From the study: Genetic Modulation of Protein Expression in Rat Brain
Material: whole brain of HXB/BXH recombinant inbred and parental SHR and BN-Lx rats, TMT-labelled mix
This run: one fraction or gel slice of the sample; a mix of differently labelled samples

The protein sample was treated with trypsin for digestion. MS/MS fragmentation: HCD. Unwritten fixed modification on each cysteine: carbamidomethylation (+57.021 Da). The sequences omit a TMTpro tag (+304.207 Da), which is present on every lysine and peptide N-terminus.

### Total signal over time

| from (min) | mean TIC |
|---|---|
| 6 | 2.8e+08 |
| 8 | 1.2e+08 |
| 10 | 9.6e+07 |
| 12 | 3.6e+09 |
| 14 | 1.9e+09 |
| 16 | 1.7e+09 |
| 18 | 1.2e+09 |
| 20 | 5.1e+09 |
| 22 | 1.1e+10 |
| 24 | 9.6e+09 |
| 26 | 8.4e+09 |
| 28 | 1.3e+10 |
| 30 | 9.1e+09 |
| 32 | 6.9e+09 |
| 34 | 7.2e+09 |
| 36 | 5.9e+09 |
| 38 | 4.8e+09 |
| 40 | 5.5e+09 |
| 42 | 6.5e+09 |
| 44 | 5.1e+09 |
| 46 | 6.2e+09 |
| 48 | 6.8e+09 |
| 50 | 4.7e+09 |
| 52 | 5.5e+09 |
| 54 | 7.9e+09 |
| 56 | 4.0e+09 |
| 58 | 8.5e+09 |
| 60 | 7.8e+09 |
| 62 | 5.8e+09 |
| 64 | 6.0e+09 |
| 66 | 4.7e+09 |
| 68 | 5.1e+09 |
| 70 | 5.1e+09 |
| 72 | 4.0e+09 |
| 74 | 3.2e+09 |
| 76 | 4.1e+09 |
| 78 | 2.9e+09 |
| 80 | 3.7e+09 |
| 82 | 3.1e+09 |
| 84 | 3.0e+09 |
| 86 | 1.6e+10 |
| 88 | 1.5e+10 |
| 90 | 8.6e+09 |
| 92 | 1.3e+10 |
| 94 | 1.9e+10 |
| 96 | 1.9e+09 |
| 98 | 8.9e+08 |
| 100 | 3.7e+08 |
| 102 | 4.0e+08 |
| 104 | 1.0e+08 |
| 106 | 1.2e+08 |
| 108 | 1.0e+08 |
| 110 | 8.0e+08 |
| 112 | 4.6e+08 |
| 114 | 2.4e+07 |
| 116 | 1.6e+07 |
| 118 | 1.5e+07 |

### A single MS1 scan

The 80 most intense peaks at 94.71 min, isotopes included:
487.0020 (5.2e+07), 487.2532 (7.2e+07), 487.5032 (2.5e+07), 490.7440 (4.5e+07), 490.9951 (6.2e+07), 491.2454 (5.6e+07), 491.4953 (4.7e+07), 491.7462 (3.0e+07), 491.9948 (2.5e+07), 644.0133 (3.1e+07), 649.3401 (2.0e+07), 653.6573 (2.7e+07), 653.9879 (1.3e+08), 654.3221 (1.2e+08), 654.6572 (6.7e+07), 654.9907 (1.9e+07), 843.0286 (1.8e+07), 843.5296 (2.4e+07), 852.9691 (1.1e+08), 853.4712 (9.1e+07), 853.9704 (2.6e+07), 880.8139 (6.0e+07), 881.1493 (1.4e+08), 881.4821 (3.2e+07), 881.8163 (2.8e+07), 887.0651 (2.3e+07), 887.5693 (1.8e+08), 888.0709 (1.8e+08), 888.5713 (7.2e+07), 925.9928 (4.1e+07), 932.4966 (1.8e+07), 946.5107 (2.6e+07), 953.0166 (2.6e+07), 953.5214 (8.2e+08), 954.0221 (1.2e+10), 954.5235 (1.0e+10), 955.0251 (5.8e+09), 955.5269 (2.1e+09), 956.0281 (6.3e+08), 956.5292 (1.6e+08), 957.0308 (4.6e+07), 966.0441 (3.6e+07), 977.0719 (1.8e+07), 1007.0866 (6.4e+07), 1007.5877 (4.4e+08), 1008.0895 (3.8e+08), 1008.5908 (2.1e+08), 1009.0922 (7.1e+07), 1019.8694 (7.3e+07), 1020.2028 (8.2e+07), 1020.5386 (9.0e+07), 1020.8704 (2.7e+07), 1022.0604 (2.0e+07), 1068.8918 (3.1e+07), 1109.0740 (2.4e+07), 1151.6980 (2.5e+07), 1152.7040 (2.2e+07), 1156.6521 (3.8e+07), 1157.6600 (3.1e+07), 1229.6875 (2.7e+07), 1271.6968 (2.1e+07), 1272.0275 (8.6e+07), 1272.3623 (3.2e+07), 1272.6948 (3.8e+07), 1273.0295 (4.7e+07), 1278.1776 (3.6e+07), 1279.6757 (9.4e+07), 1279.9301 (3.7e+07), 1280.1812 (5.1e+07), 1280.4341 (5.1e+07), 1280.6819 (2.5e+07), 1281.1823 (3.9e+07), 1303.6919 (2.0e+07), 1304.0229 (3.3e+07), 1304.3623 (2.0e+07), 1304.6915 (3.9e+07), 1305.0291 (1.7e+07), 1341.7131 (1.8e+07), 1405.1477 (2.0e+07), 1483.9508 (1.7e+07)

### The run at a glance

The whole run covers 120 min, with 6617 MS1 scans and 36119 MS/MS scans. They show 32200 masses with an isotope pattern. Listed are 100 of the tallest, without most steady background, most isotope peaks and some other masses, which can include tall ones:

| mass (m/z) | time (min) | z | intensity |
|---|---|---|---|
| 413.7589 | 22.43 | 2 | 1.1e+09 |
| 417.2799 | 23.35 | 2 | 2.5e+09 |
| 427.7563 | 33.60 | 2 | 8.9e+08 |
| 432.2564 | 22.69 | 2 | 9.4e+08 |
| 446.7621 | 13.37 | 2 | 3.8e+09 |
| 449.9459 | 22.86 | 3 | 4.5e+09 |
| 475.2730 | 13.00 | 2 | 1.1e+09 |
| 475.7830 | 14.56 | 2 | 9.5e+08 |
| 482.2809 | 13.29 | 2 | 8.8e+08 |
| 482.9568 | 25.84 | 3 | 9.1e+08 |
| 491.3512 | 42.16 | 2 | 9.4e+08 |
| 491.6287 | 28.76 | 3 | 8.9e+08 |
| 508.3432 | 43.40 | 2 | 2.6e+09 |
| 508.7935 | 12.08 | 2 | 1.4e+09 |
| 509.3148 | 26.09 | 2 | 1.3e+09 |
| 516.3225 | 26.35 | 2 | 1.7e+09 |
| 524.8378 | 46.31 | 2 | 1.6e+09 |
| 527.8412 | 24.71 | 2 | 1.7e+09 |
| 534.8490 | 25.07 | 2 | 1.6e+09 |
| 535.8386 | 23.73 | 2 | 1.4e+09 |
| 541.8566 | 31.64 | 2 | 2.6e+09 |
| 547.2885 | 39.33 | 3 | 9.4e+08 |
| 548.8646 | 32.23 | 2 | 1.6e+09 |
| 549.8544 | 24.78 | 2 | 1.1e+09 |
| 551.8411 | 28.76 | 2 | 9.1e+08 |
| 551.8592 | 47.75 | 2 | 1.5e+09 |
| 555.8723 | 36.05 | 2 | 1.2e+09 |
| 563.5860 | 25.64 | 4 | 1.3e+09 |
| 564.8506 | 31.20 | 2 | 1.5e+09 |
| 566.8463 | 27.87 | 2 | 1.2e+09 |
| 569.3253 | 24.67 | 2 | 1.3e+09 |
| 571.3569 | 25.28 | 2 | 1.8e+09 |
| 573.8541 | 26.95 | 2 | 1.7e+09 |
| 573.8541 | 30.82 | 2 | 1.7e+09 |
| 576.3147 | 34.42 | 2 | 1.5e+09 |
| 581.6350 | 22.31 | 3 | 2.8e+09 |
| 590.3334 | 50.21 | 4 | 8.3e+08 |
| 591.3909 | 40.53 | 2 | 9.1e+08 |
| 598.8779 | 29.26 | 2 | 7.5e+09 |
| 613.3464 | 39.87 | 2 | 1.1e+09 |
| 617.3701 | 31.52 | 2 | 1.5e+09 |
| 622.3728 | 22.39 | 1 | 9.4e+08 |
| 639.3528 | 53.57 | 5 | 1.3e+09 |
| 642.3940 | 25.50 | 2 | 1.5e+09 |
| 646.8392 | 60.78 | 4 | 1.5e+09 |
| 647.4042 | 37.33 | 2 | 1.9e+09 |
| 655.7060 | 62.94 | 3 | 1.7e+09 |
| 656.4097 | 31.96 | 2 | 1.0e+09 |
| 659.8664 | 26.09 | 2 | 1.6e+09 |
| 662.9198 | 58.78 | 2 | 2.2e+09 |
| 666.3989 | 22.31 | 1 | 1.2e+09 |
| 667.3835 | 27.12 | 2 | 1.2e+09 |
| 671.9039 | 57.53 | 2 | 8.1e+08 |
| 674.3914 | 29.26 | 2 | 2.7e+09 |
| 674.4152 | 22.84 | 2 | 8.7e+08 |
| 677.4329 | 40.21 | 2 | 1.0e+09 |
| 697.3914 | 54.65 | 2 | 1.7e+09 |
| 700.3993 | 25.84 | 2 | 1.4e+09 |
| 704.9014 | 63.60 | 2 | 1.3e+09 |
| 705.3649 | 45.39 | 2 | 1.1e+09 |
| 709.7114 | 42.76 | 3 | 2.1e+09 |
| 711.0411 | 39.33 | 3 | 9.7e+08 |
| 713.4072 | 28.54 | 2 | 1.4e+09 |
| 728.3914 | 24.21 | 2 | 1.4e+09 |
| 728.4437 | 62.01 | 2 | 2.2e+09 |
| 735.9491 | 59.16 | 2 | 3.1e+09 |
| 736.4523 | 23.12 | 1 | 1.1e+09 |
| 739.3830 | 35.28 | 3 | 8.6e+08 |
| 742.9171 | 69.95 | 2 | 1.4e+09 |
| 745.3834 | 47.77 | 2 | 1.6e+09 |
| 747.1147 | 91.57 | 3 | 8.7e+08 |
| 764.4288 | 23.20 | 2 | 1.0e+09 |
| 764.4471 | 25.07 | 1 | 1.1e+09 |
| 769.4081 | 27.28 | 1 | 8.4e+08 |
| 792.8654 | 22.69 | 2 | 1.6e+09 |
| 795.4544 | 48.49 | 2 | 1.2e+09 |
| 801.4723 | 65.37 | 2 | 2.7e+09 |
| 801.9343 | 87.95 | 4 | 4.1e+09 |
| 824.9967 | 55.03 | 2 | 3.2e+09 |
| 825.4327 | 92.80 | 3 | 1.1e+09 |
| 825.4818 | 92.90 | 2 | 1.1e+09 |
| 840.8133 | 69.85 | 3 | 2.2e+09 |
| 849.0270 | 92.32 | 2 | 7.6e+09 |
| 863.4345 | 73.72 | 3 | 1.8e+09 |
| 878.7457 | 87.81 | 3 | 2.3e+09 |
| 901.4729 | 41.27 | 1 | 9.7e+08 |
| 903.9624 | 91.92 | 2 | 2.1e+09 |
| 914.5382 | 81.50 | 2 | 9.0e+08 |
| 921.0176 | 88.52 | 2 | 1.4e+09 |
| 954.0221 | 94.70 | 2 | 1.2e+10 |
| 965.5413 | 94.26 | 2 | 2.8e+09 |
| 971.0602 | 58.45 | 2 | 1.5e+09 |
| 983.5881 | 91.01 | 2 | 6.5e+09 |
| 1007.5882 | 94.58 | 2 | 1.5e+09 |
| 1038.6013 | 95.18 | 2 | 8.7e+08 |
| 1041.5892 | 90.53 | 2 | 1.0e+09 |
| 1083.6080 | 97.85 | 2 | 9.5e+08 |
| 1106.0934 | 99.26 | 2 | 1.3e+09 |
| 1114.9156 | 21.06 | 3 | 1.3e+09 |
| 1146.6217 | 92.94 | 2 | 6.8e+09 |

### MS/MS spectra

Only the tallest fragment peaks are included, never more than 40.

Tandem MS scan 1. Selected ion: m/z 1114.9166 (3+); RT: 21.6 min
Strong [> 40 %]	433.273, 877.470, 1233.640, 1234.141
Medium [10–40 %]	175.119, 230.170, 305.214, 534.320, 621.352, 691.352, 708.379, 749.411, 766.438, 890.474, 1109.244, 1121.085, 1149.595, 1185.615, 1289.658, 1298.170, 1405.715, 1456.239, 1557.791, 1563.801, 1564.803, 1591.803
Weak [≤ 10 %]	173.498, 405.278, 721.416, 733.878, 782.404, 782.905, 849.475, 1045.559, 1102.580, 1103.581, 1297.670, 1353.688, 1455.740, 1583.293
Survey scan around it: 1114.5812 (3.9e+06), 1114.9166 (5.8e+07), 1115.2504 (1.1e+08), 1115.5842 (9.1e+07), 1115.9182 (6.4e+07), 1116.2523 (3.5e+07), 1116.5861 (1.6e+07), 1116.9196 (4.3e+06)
Peak assignments:
- y25++ iso1, 1234.141
- b5, 877.470
- y25++, 1233.640
- b1, 433.273
- b4, 749.411
- y16 iso1, 1564.803
- y16, 1563.801
- y7, 708.379
- y26++ iso1, 1298.170
- y22++, 1121.085
- b2, 534.320
- y23++, 1149.595
- b14++, 890.474
- precursor-NH3+++, 1109.244
- b3, 621.352
- y1, 175.119
- y7-NH3, 691.352
- tag ion, 305.214
- y16++ iso1, 782.905
- a5, 849.475
- a1, 405.278
- b7, 1045.559
- b8 iso1, 1103.581
- b8, 1102.580
- y15++, 733.878
- y26++, 1297.670
- y16++, 782.404
- a4, 721.416
- y29++, 1455.740
Potential peptides:
- QTSQQPAGPPAQQRPPPQGGPPQPGPGPQR [good, 90%]
From: Synapsin-1 (Syn1, P09951)

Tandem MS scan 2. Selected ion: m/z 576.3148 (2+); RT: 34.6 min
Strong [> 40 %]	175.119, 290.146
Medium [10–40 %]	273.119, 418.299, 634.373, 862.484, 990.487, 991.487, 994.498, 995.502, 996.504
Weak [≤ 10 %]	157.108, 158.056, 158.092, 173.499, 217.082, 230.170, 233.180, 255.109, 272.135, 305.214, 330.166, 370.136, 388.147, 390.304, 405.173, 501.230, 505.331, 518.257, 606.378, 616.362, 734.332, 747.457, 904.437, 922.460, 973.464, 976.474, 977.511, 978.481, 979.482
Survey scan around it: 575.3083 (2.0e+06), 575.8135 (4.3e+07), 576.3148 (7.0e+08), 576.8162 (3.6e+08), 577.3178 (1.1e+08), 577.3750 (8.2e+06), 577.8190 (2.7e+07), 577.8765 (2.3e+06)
Peak assignments:
- y2, 290.146
- y1, 175.119
- b3, 634.373
- b5, 862.484
- b1, 418.299
- y2-NH3, 273.119
- y4, 518.257
- y1-NH3, 158.092
- tag ion, 305.214
- a1, 390.304
- b2, 505.331
- b4, 747.457
- y3-NH3, 388.147
- internal SE, 217.082
- y6, 734.332
- y3, 405.173
- a3, 606.378
- y4-NH3, 501.230
- b6, 977.511
- internal SEL, 330.166
- b3-H2O, 616.362
- y1-H2O, 157.108
- y2-H2O, 272.135
Potential peptides:
- LSELDDR [firm, 99%]
From: Vesicle-associated membrane protein 3 (Vamp3, P63025) (or a close relative)

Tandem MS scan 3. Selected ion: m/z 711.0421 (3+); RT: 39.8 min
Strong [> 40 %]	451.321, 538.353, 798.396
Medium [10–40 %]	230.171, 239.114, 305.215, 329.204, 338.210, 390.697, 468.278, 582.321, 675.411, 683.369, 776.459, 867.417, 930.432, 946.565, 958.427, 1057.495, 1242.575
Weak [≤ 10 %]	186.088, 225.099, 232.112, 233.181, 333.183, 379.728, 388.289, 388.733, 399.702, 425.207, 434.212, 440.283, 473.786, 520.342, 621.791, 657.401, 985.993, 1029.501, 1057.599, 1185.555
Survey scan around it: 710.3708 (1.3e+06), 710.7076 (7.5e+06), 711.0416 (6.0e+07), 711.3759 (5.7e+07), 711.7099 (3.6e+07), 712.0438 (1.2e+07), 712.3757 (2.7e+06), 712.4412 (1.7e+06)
Peak assignments:
- y2, 538.353
- b4, 798.396
- y1, 451.321
- y3, 675.411
- b5, 958.427
- y3++, 338.210
- b2, 582.321
- y4, 776.459
- b1, 468.278
- b6, 1057.495
- tag ion, 305.215
- y3-H2O++, 329.204
- y6, 946.565
- b3, 683.369
- a5, 930.432
- b8, 1242.575
- internal TH, 239.114
- a1, 440.283
- a6, 1029.501
- y4++, 388.733
- b7, 1185.555
- internal QG, 186.088
- y6++, 473.786
- internal HS, 225.099
- y7-NH3, 1057.599
- y4-H2O++, 379.728
- y3-H2O, 657.401
- y2-H2O, 520.342
Potential peptides:
- YNTDCVQGLTHSK [firm, 99%]
From: Sodium/potassium-transporting ATPase subunit alpha-3 (Atp1a3, P06687)

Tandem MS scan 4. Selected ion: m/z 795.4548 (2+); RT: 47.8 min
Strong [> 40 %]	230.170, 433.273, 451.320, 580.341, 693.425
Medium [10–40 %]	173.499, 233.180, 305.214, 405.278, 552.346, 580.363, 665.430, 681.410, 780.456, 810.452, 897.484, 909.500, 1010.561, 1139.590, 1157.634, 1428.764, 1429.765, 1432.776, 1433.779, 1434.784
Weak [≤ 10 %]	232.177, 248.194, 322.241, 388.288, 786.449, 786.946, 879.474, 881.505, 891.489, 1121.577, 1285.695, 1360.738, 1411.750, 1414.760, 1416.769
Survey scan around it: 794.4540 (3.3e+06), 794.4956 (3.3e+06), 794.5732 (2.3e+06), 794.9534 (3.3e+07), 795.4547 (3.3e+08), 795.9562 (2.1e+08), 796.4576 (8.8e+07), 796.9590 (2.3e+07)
Peak assignments:
- b1, 433.273
- b2, 580.341
- y1, 451.320
- b3, 693.425
- y5, 897.484
- tag ion, 305.214
- y3, 681.410
- b5, 909.500
- a1, 405.278
- y7, 1157.634
- a2, 552.346
- b4, 780.456
- y2, 580.363
- y4, 810.452
- b7, 1139.590
- a3, 665.430
- precursor-NH3++, 786.946
- a5, 881.505
- precursor-H2O++, 786.449
- y5-H2O, 879.474
- b5-H2O, 891.489
- b7-H2O, 1121.577
Potential peptides:
- QFLSETEK [firm, 99%]
From: Ubiquitin carboxyl-terminal hydrolase isozyme L1 (Uchl1, Q00981)

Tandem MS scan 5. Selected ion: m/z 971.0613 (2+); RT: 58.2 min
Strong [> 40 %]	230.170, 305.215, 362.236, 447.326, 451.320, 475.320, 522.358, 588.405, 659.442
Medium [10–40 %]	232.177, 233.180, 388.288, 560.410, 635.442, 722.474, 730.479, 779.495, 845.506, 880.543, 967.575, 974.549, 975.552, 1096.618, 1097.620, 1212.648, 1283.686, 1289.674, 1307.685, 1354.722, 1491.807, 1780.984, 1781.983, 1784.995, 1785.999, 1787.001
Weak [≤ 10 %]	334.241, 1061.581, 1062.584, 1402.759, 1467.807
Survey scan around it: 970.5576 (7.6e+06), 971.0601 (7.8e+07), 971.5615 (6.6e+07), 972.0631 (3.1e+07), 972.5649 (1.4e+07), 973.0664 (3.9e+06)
Peak assignments:
- b2, 475.320
- b1, 362.236
- y1, 451.320
- y2, 522.358
- b3, 588.405
- b4, 659.442
- a2, 447.326
- tag ion, 305.215
- b6, 845.506
- b5, 730.479
- y5, 779.495
- y3, 635.442
- b7 iso1, 975.552
- b7, 974.549
- y7, 967.575
- y8 iso1, 1097.620
- y6, 880.543
- y4, 722.474
- y8, 1096.618
- a3, 560.410
- b8 iso1, 1062.584
- b8, 1061.581
- a1, 334.241
Potential peptides:
- GILAADESTGSIAK [firm, 99%]
From: Fructose-bisphosphate aldolase A (Aldoa, P05065)

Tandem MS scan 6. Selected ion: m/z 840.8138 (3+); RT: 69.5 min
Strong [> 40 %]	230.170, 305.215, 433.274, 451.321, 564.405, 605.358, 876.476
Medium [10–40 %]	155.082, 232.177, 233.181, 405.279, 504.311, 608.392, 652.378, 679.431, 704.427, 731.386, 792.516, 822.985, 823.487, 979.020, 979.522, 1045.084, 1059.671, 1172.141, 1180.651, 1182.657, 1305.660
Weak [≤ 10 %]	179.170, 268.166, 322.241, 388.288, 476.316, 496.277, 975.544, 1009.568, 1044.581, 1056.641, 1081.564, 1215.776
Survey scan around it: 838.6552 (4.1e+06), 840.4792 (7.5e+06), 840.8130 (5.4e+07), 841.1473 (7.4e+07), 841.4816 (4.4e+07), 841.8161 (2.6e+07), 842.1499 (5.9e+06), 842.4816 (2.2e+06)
Peak assignments:
- b1, 433.274
- y2, 564.405
- tag ion, 305.215
- y1, 451.321
- b6, 876.476
- b3, 605.358
- y8++, 608.392
- b2, 504.311
- y12++ iso1, 823.487
- b16++ iso1, 979.522
- y12++, 822.985
- b4, 704.427
- a1, 405.279
- b16++, 979.020
- y7, 1059.671
- y3, 679.431
- y17++ iso1, 1045.084
- internal PG, 155.082
- b10, 1305.660
- b11++, 731.386
- y4, 792.516
- internal PGLLD, 496.277
- y8, 1215.776
- internal PGL, 268.166
- a2, 476.316
- b7, 975.544
- y17++, 1044.581
Potential peptides:
- QATVGDVNTDRPGLLDLK [firm, 99%]
From: Acyl-CoA-binding protein (Dbi, P11030)

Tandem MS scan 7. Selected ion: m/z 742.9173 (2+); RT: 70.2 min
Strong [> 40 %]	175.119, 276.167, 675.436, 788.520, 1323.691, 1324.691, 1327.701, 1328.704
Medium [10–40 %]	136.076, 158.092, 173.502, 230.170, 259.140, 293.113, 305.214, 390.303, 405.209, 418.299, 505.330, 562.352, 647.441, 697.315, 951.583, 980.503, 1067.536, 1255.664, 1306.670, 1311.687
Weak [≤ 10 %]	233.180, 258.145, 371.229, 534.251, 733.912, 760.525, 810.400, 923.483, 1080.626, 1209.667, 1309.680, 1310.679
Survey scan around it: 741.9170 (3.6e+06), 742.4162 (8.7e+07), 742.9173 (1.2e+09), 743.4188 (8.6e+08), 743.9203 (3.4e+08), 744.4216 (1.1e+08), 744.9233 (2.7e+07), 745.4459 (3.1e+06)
Peak assignments:
- y2, 276.167
- b4, 675.436
- y1, 175.119
- b5, 788.520
- y9, 1067.536
- b1, 418.299
- a1, 390.303
- y3, 405.209
- tag ion, 305.214
- y2-NH3, 259.140
- immonium Y, 136.076
- b3, 562.352
- y8, 980.503
- b6, 951.583
- internal YE, 293.113
- y1-NH3, 158.092
- y5, 697.315
- b2, 505.330
- a4, 647.441
- internal SGL, 258.145
- b7, 1080.626
- y6, 810.400
- internal SGLI, 371.229
- b8, 1209.667
- y4, 534.251
- a5, 760.525
- y7, 923.483
- precursor-H2O++, 733.912
Potential peptides:
- ISGLIYEETR [firm, 99%]
From: Histone H4 (H4c2, P62804)

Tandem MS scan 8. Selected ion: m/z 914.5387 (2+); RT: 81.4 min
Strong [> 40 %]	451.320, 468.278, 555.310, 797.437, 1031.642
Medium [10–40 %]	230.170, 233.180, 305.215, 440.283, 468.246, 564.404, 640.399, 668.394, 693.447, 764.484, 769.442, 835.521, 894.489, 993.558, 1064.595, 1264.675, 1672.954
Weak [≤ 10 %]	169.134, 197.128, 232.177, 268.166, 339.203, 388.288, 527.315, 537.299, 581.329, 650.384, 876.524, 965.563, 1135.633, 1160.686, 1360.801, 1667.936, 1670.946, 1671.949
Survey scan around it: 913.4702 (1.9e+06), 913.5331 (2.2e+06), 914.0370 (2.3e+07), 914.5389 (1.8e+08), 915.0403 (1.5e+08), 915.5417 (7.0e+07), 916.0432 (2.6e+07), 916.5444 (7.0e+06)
Peak assignments:
- b4, 797.437
- y1, 451.320
- b1, 468.278
- y7, 1031.642
- b2, 555.310
- y2, 564.404
- b3, 668.394
- tag ion, 305.215
- y5, 835.521
- y4, 764.484
- a1, 440.283
- b6, 993.558
- y3, 693.447
- a4, 769.442
- b7, 1064.595
- a3, 640.399
- internal PVAAE, 468.246
- b9, 1264.675
- b5, 894.489
- b3-H2O, 650.384
- internal PVA, 268.166
- b2-H2O, 537.299
- b8, 1135.633
- internal PV-CO, 169.134
- internal PVAA, 339.203
- a6, 965.563
- y8, 1160.686
- y10, 1360.801
- a2, 527.315
- internal PVAAEL, 581.329
- internal PV, 197.128
Potential peptides:
- YSLEPVAAELK [firm, 99%]
From: Phosphoglycerate kinase 1 (Pgk1, P16617)

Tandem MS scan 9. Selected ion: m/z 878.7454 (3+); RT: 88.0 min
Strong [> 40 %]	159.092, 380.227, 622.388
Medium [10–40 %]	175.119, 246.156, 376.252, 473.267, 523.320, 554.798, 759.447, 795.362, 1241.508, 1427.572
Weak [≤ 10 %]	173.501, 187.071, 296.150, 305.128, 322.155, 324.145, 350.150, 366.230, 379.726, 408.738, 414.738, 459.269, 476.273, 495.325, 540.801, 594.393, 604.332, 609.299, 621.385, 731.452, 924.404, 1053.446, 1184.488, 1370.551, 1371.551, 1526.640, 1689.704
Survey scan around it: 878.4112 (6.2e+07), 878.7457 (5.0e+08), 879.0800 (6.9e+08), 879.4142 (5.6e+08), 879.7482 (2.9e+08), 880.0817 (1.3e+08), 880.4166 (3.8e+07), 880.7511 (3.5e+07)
Peak assignments:
- b3, 622.388
- b4++, 380.227
- immonium W, 159.092
- b2, 523.320
- b5++, 473.267
- b4, 759.447
- y13, 1427.572
- y2, 246.156
- y11, 1241.508
- b6++, 554.798
- b1, 376.252
- y7, 795.362
- y1, 175.119
- a3, 594.393
- a4, 731.452
- internal WY-CO, 322.155
- y5, 609.299
- y14, 1526.640
- y8, 924.404
- y15, 1689.704
- y9, 1053.446
- internal HW, 324.145
- internal WY, 350.150
- a2, 495.325
- y5-H2O++, 296.150
- y12 iso1, 1371.551
- b7++, 604.332
- y12, 1370.551
- internal GE, 187.071
- y10, 1184.488
Potential peptides:
- AFVHWYVGEGMEEGEFSEAR [firm, 99%]
From: Tubulin alpha-1A chain (Tuba1a, P68370) (or a close relative)

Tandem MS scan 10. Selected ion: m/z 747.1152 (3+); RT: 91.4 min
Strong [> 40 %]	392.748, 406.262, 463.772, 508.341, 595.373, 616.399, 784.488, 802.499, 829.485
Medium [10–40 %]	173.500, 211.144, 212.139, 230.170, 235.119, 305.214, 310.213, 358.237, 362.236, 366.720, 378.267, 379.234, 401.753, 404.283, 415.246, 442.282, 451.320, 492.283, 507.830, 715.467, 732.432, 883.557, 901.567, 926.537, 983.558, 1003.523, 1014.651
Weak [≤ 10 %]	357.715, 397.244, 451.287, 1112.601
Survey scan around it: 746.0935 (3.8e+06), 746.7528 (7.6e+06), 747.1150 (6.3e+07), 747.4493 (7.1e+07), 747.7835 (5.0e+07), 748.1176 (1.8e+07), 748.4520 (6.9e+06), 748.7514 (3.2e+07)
Peak assignments:
- b1, 406.262
- y3, 595.373
- y6++, 463.772
- y5, 829.485
- b3, 616.399
- y2, 508.341
- b5-H2O, 784.488
- b5, 802.499
- b4, 715.467
- y4, 732.432
- b6, 901.567
- y6, 926.537
- y7, 983.558
- y4++, 366.720
- b7, 1014.651
- y7++, 492.283
- y5++, 415.246
- b6-H2O, 883.557
- internal PH, 235.119
- tag ion, 305.214
- y1, 451.320
- internal PL, 211.144
- internal PLV, 310.213
- a1, 378.267
- y4-H2O++, 357.715
- internal PLVS, 397.244
- y8, 1112.601
Potential peptides:
- TPLVSVLLEGPPHSGK [firm, 99%]
From: Vesicle-fusing ATPase (Nsf, Q9QUL6)

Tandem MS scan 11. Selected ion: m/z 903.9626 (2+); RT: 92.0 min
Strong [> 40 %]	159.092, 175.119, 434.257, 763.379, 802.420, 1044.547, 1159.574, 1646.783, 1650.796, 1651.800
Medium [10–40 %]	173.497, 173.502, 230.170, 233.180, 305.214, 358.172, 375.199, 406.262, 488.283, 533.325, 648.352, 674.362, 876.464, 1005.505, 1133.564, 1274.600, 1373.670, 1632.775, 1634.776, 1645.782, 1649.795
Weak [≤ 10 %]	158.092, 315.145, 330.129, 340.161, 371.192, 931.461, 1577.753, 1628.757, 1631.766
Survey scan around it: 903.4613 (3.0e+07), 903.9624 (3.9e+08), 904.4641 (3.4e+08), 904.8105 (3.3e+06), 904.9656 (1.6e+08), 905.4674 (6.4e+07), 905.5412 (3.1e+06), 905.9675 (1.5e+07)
Peak assignments:
- y8, 1044.547
- y9, 1159.574
- y1, 175.119
- b4, 763.379
- b1, 434.257
- y6, 802.420
- immonium W, 159.092
- b7, 1133.564
- b6, 1005.505
- b5, 876.464
- b3, 648.352
- y3, 375.199
- y10, 1274.600
- y11, 1373.670
- y5, 674.362
- a1, 406.262
- y3-NH3, 358.172
- b2, 533.325
- y4, 488.283
- tag ion, 305.214
- internal QW, 315.145
- internal LEQ, 371.192
- y7, 931.461
- internal VDD, 330.129
- y1-NH3, 158.092
Potential peptides:
- EVDDLEQWIAER [firm, 99%]
From: Spectrin beta chain (Sptbn1, A6JQC5)

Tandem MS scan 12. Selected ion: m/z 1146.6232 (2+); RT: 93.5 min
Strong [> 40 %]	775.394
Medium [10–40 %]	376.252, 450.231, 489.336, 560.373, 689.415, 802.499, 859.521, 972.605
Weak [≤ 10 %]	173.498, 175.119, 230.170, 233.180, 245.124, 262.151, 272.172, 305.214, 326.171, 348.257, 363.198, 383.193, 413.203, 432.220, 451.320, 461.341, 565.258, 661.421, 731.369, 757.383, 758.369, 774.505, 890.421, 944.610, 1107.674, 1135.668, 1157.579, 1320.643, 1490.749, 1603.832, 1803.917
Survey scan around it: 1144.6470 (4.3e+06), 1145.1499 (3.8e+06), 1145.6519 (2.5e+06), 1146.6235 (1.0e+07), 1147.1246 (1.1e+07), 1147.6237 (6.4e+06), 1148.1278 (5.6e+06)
Peak assignments:
- y7, 775.394
- y4, 450.231
- b1, 376.252
- b4, 689.415
- b6, 859.521
- b2, 489.336
- b3, 560.373
- b7, 972.605
- b5, 802.499
- y11, 1157.579
- a1, 348.257
- y1, 175.119
- b8, 1135.668
- tag ion, 305.214
- y7-H2O, 757.383
- y12, 1320.643
- y14, 1490.749
- y7-NH3, 758.369
- internal DPL, 326.171
- a2, 461.341
- a7, 944.610
- a4, 661.421
- internal PAVD, 383.193
- y5, 565.258
- y15, 1603.832
- y8, 890.421
- y2-NH3, 245.124
- a5, 774.505
- y2, 262.151
- a8, 1107.674
- y4-H2O, 432.220
- internal PLDS, 413.203
- y17, 1803.917
- y3, 363.198
Potential peptides:
- AIAELGIYPAVDPLDSTSR [firm, 99%]
From: ATP synthase F(1) complex catalytic subunit beta, mitochondrial (Atp5f1b, P10719)

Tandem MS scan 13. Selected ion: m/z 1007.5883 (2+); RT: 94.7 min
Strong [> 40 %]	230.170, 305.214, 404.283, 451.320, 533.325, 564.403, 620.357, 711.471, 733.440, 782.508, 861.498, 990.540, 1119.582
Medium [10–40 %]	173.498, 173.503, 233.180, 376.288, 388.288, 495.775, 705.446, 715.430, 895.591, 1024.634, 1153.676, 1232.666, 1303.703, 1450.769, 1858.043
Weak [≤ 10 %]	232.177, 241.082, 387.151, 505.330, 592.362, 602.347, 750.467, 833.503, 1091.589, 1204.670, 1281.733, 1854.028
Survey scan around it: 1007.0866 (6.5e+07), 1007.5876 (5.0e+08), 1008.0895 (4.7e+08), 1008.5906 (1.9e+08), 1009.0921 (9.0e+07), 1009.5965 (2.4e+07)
Peak assignments:
- y1, 451.320
- b1, 404.283
- b7, 1119.582
- y4, 782.508
- b3, 620.357
- y2, 564.403
- y3, 711.471
- b2, 533.325
- tag ion, 305.214
- b4, 733.440
- b5, 861.498
- b6, 990.540
- a1, 376.288
- b9, 1303.703
- b8, 1232.666
- a4, 705.446
- b4-H2O, 715.430
- y5, 895.591
- y6, 1024.634
- y7, 1153.676
- b10, 1450.769
- b3-H2O, 602.347
- a2, 505.330
- a3, 592.362
- internal QEE, 387.151
- a7, 1091.589
- a8, 1204.670
- y8, 1281.733
- a5, 833.503
Potential peptides:
- VESLQEEIAFLK [firm, 99%]
From: Vimentin (Vim, P31000)

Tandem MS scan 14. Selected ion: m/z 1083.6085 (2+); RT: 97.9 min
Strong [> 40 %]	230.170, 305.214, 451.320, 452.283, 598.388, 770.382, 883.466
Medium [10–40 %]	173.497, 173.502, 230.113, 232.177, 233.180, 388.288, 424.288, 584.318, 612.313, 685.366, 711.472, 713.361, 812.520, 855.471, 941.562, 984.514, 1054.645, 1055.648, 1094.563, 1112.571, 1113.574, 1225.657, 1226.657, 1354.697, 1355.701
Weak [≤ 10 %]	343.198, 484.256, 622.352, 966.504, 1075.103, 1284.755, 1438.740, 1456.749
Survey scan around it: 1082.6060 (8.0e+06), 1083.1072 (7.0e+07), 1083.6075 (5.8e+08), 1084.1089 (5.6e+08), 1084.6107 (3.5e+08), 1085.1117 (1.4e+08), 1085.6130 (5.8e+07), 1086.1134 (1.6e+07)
Peak assignments:
- y1, 451.320
- b1, 452.283
- y2, 598.388
- tag ion, 305.214
- b4, 770.382
- b5, 883.466
- a1, 424.288
- b2, 612.313
- y4, 812.520
- b7 iso1, 1113.574
- b7, 1112.571
- y3, 711.472
- b6, 984.514
- y5, 941.562
- a5, 855.471
- b3, 713.361
- a2, 584.318
- b8 iso1, 1226.657
- b8, 1225.657
- b9 iso1, 1355.701
- b9, 1354.697
- y6 iso1, 1055.648
- y6, 1054.645
- b7-H2O, 1094.563
- a3, 685.366
- internal TQ, 230.113
- precursor-NH3++, 1075.103
- b6-H2O, 966.504
- internal LTQ, 343.198
Potential peptides:
- FCTGLTQIETLFK [firm, 99%]
From: Creatine kinase B-type (Ckb, P07335)

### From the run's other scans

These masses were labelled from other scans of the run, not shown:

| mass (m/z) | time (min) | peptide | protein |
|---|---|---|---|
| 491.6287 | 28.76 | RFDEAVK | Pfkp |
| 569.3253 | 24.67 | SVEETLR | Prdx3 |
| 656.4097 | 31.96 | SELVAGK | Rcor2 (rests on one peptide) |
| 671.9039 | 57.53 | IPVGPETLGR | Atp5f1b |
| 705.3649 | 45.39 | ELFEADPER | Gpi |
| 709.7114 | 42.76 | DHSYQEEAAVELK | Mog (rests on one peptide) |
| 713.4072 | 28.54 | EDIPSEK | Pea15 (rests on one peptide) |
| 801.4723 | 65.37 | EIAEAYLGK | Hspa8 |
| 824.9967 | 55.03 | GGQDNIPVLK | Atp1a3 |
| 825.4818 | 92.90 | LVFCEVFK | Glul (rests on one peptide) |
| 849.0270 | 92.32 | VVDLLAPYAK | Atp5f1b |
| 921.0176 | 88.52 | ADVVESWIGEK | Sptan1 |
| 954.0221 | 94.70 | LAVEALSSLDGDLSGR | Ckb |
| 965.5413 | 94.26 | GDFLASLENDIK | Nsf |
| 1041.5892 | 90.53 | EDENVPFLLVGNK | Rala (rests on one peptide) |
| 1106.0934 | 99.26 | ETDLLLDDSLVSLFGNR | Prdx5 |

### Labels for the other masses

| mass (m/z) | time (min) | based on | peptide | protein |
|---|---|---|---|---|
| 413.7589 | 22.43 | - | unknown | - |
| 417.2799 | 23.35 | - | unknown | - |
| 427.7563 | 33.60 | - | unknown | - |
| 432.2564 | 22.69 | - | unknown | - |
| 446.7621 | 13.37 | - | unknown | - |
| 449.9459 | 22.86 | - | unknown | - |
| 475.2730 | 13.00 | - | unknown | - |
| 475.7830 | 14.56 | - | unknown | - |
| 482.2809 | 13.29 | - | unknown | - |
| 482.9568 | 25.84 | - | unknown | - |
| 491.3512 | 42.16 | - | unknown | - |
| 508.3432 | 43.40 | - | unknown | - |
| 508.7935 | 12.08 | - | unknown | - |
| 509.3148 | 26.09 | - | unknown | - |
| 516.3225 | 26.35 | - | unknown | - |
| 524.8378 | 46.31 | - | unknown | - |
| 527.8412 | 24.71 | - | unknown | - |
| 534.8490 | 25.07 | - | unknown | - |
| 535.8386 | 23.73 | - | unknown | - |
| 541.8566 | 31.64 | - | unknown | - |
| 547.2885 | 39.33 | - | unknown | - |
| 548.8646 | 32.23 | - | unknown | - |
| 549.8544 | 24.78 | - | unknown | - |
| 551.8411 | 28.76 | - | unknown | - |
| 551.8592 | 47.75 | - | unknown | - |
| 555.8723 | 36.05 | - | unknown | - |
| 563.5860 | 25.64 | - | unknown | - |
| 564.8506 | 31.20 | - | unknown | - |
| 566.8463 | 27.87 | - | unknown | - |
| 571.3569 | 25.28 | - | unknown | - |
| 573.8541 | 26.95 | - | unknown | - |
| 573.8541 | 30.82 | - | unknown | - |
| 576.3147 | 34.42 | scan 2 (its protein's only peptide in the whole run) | LSELDDR | Vamp3 (or a close relative) (rests on one peptide) |
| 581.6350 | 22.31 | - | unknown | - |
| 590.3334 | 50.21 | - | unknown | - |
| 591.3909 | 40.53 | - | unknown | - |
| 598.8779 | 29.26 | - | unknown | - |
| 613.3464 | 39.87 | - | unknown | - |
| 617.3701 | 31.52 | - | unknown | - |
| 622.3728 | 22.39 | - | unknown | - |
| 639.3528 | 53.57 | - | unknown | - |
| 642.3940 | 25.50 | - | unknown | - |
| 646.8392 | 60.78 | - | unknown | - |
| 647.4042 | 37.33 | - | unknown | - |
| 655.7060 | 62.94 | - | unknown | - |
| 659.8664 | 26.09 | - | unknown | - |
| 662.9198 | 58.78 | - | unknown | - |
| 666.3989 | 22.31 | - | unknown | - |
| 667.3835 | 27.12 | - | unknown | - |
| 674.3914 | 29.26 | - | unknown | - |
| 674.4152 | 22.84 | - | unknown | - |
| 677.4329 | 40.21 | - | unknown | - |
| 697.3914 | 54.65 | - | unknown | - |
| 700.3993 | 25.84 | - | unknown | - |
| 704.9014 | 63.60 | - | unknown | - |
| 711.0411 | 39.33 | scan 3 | YNTDCVQGLTHSK | Atp1a3 |
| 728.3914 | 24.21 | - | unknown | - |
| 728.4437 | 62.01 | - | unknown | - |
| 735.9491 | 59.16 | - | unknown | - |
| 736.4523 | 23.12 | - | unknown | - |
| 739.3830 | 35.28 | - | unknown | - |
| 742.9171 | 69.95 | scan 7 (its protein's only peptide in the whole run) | ISGLIYEETR | H4c2 (rests on one peptide) |
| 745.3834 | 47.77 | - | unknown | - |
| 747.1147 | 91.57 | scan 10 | TPLVSVLLEGPPHSGK | Nsf |
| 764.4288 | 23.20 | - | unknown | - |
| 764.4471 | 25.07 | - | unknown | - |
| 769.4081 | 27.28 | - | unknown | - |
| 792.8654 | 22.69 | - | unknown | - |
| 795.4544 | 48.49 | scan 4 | QFLSETEK | Uchl1 |
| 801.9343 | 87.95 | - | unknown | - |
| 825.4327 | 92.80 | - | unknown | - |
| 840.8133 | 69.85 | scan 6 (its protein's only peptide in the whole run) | QATVGDVNTDRPGLLDLK | Dbi (rests on one peptide) |
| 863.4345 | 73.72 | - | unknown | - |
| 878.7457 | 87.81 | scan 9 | AFVHWYVGEGMEEGEFSEAR | Tuba1a (or a close relative) |
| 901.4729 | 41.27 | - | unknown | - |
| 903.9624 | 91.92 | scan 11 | EVDDLEQWIAER | Sptbn1 |
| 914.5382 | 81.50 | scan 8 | YSLEPVAAELK | Pgk1 |
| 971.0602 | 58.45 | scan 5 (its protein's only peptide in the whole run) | GILAADESTGSIAK | Aldoa (rests on one peptide) |
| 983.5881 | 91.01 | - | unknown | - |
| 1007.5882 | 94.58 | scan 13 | VESLQEEIAFLK | Vim |
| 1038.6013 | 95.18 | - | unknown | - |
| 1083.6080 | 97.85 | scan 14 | FCTGLTQIETLFK | Ckb |
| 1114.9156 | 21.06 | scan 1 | QTSQQPAGPPAQQRPPPQGGPPQPGPGPQR | Syn1 |
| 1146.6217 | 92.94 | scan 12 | AIAELGIYPAVDPLDSTSR | Atp5f1b |

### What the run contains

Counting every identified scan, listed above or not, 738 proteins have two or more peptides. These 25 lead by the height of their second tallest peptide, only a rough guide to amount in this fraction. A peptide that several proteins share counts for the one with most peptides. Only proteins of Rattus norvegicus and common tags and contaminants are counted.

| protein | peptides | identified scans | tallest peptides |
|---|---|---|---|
| ATP synthase F(1) complex catalytic subunit beta, mitochondrial (Atp5f1b, P10719) | 8 | 50 | 7.6e+09 6.8e+09 8.1e+08 |
| Spectrin alpha chain, non-erythrocytic 1 (Sptan1, P16086) | 16 | 49 | 1.4e+09 9.8e+08 2.6e+08 |
| Sodium/potassium-transporting ATPase subunit alpha-3 (Atp1a3, P06687) | 10 | 51 | 3.2e+09 9.7e+08 5.7e+08 |
| Creatine kinase B-type (Ckb, P07335) | 3 | 86 | 1.2e+10 9.5e+08 0 |
| Vesicle-fusing ATPase (Nsf, Q9QUL6) | 3 | 13 | 2.8e+09 8.7e+08 1.4e+08 |
| Albumin (Alb, P02770) | 4 | 55 | 7.4e+08 6.8e+08 2.1e+08 |
| Tubulin alpha-1A chain (Tuba1a, P68370) (or a close relative) | 8 | 197 | 2.3e+09 6.6e+08 3.8e+07 |
| Microtubule-associated protein 1A (Map1a, P34926) | 7 | 26 | 7.0e+08 5.9e+08 3.7e+08 |
| Synapsin-1 (Syn1, P09951) | 5 | 12 | 1.3e+09 5.7e+08 1.1e+08 |
| Triosephosphate isomerase (Tpi1, P48500) | 3 | 16 | 1.7e+09 5.0e+08 1.1e+07 |
| Cytoplasmic dynein 1 heavy chain 1 (Dync1h1, P38650) | 19 | 71 | 5.7e+08 4.1e+08 3.3e+08 |
| Heat shock protein HSP 90-alpha (Hsp90aa1, P82995) | 6 | 163 | 3.9e+08 3.6e+08 2.9e+08 |
| Syntaxin-1B (Stx1b, P61265) | 3 | 8 | 3.9e+08 3.6e+08 1.1e+06 |
| Spectrin beta chain (Sptbn1, A6JQC5) | 15 | 53 | 2.1e+09 3.5e+08 1.7e+08 |
| 2-oxoglutarate dehydrogenase complex component E1 (Ogdh, Q5XI78) | 4 | 21 | 4.0e+08 3.2e+08 5.4e+07 |
| Rab GDP dissociation inhibitor alpha (Gdi1, P50398) | 4 | 23 | 5.1e+08 3.1e+08 1.0e+07 |
| Thioredoxin-dependent peroxide reductase, mitochondrial (Prdx3, A0A8I5ZMG4) | 2 | 3 | 1.3e+09 2.9e+08 |
| Aldehyde dehydrogenase, mitochondrial (Aldh2, P11884) | 2 | 11 | 2.8e+08 2.7e+08 |
| Non-selective voltage-gated ion channel VDAC1 (Vdac1, Q9Z2L0) | 6 | 18 | 2.6e+08 2.2e+08 8.8e+07 |
| Protein phosphatase 2 scaffold subunit A alpha (Ppp2r1a, A0ABK0M661) | 4 | 14 | 2.3e+08 2.1e+08 2.9e+07 |
| Gelsolin (Gsn, Q68FP1) | 3 | 11 | 2.2e+08 2.0e+08 7.9e+06 |
| Tumor protein D54 (Tpd52l2, Q6PCT3) | 3 | 12 | 2.2e+08 1.8e+08 9.6e+06 |
| Kinesin heavy chain isoform 5C (Kif5c, P56536) | 4 | 11 | 1.8e+08 1.8e+08 1.1e+08 |
| Phosphoglycerate kinase 1 (Pgk1, P16617) | 3 | 25 | 9.0e+08 1.7e+08 1.5e+08 |
| Endoplasmic reticulum chaperone BiP (Hspa5, P06761) | 6 | 23 | 1.8e+08 1.7e+08 8.4e+07 |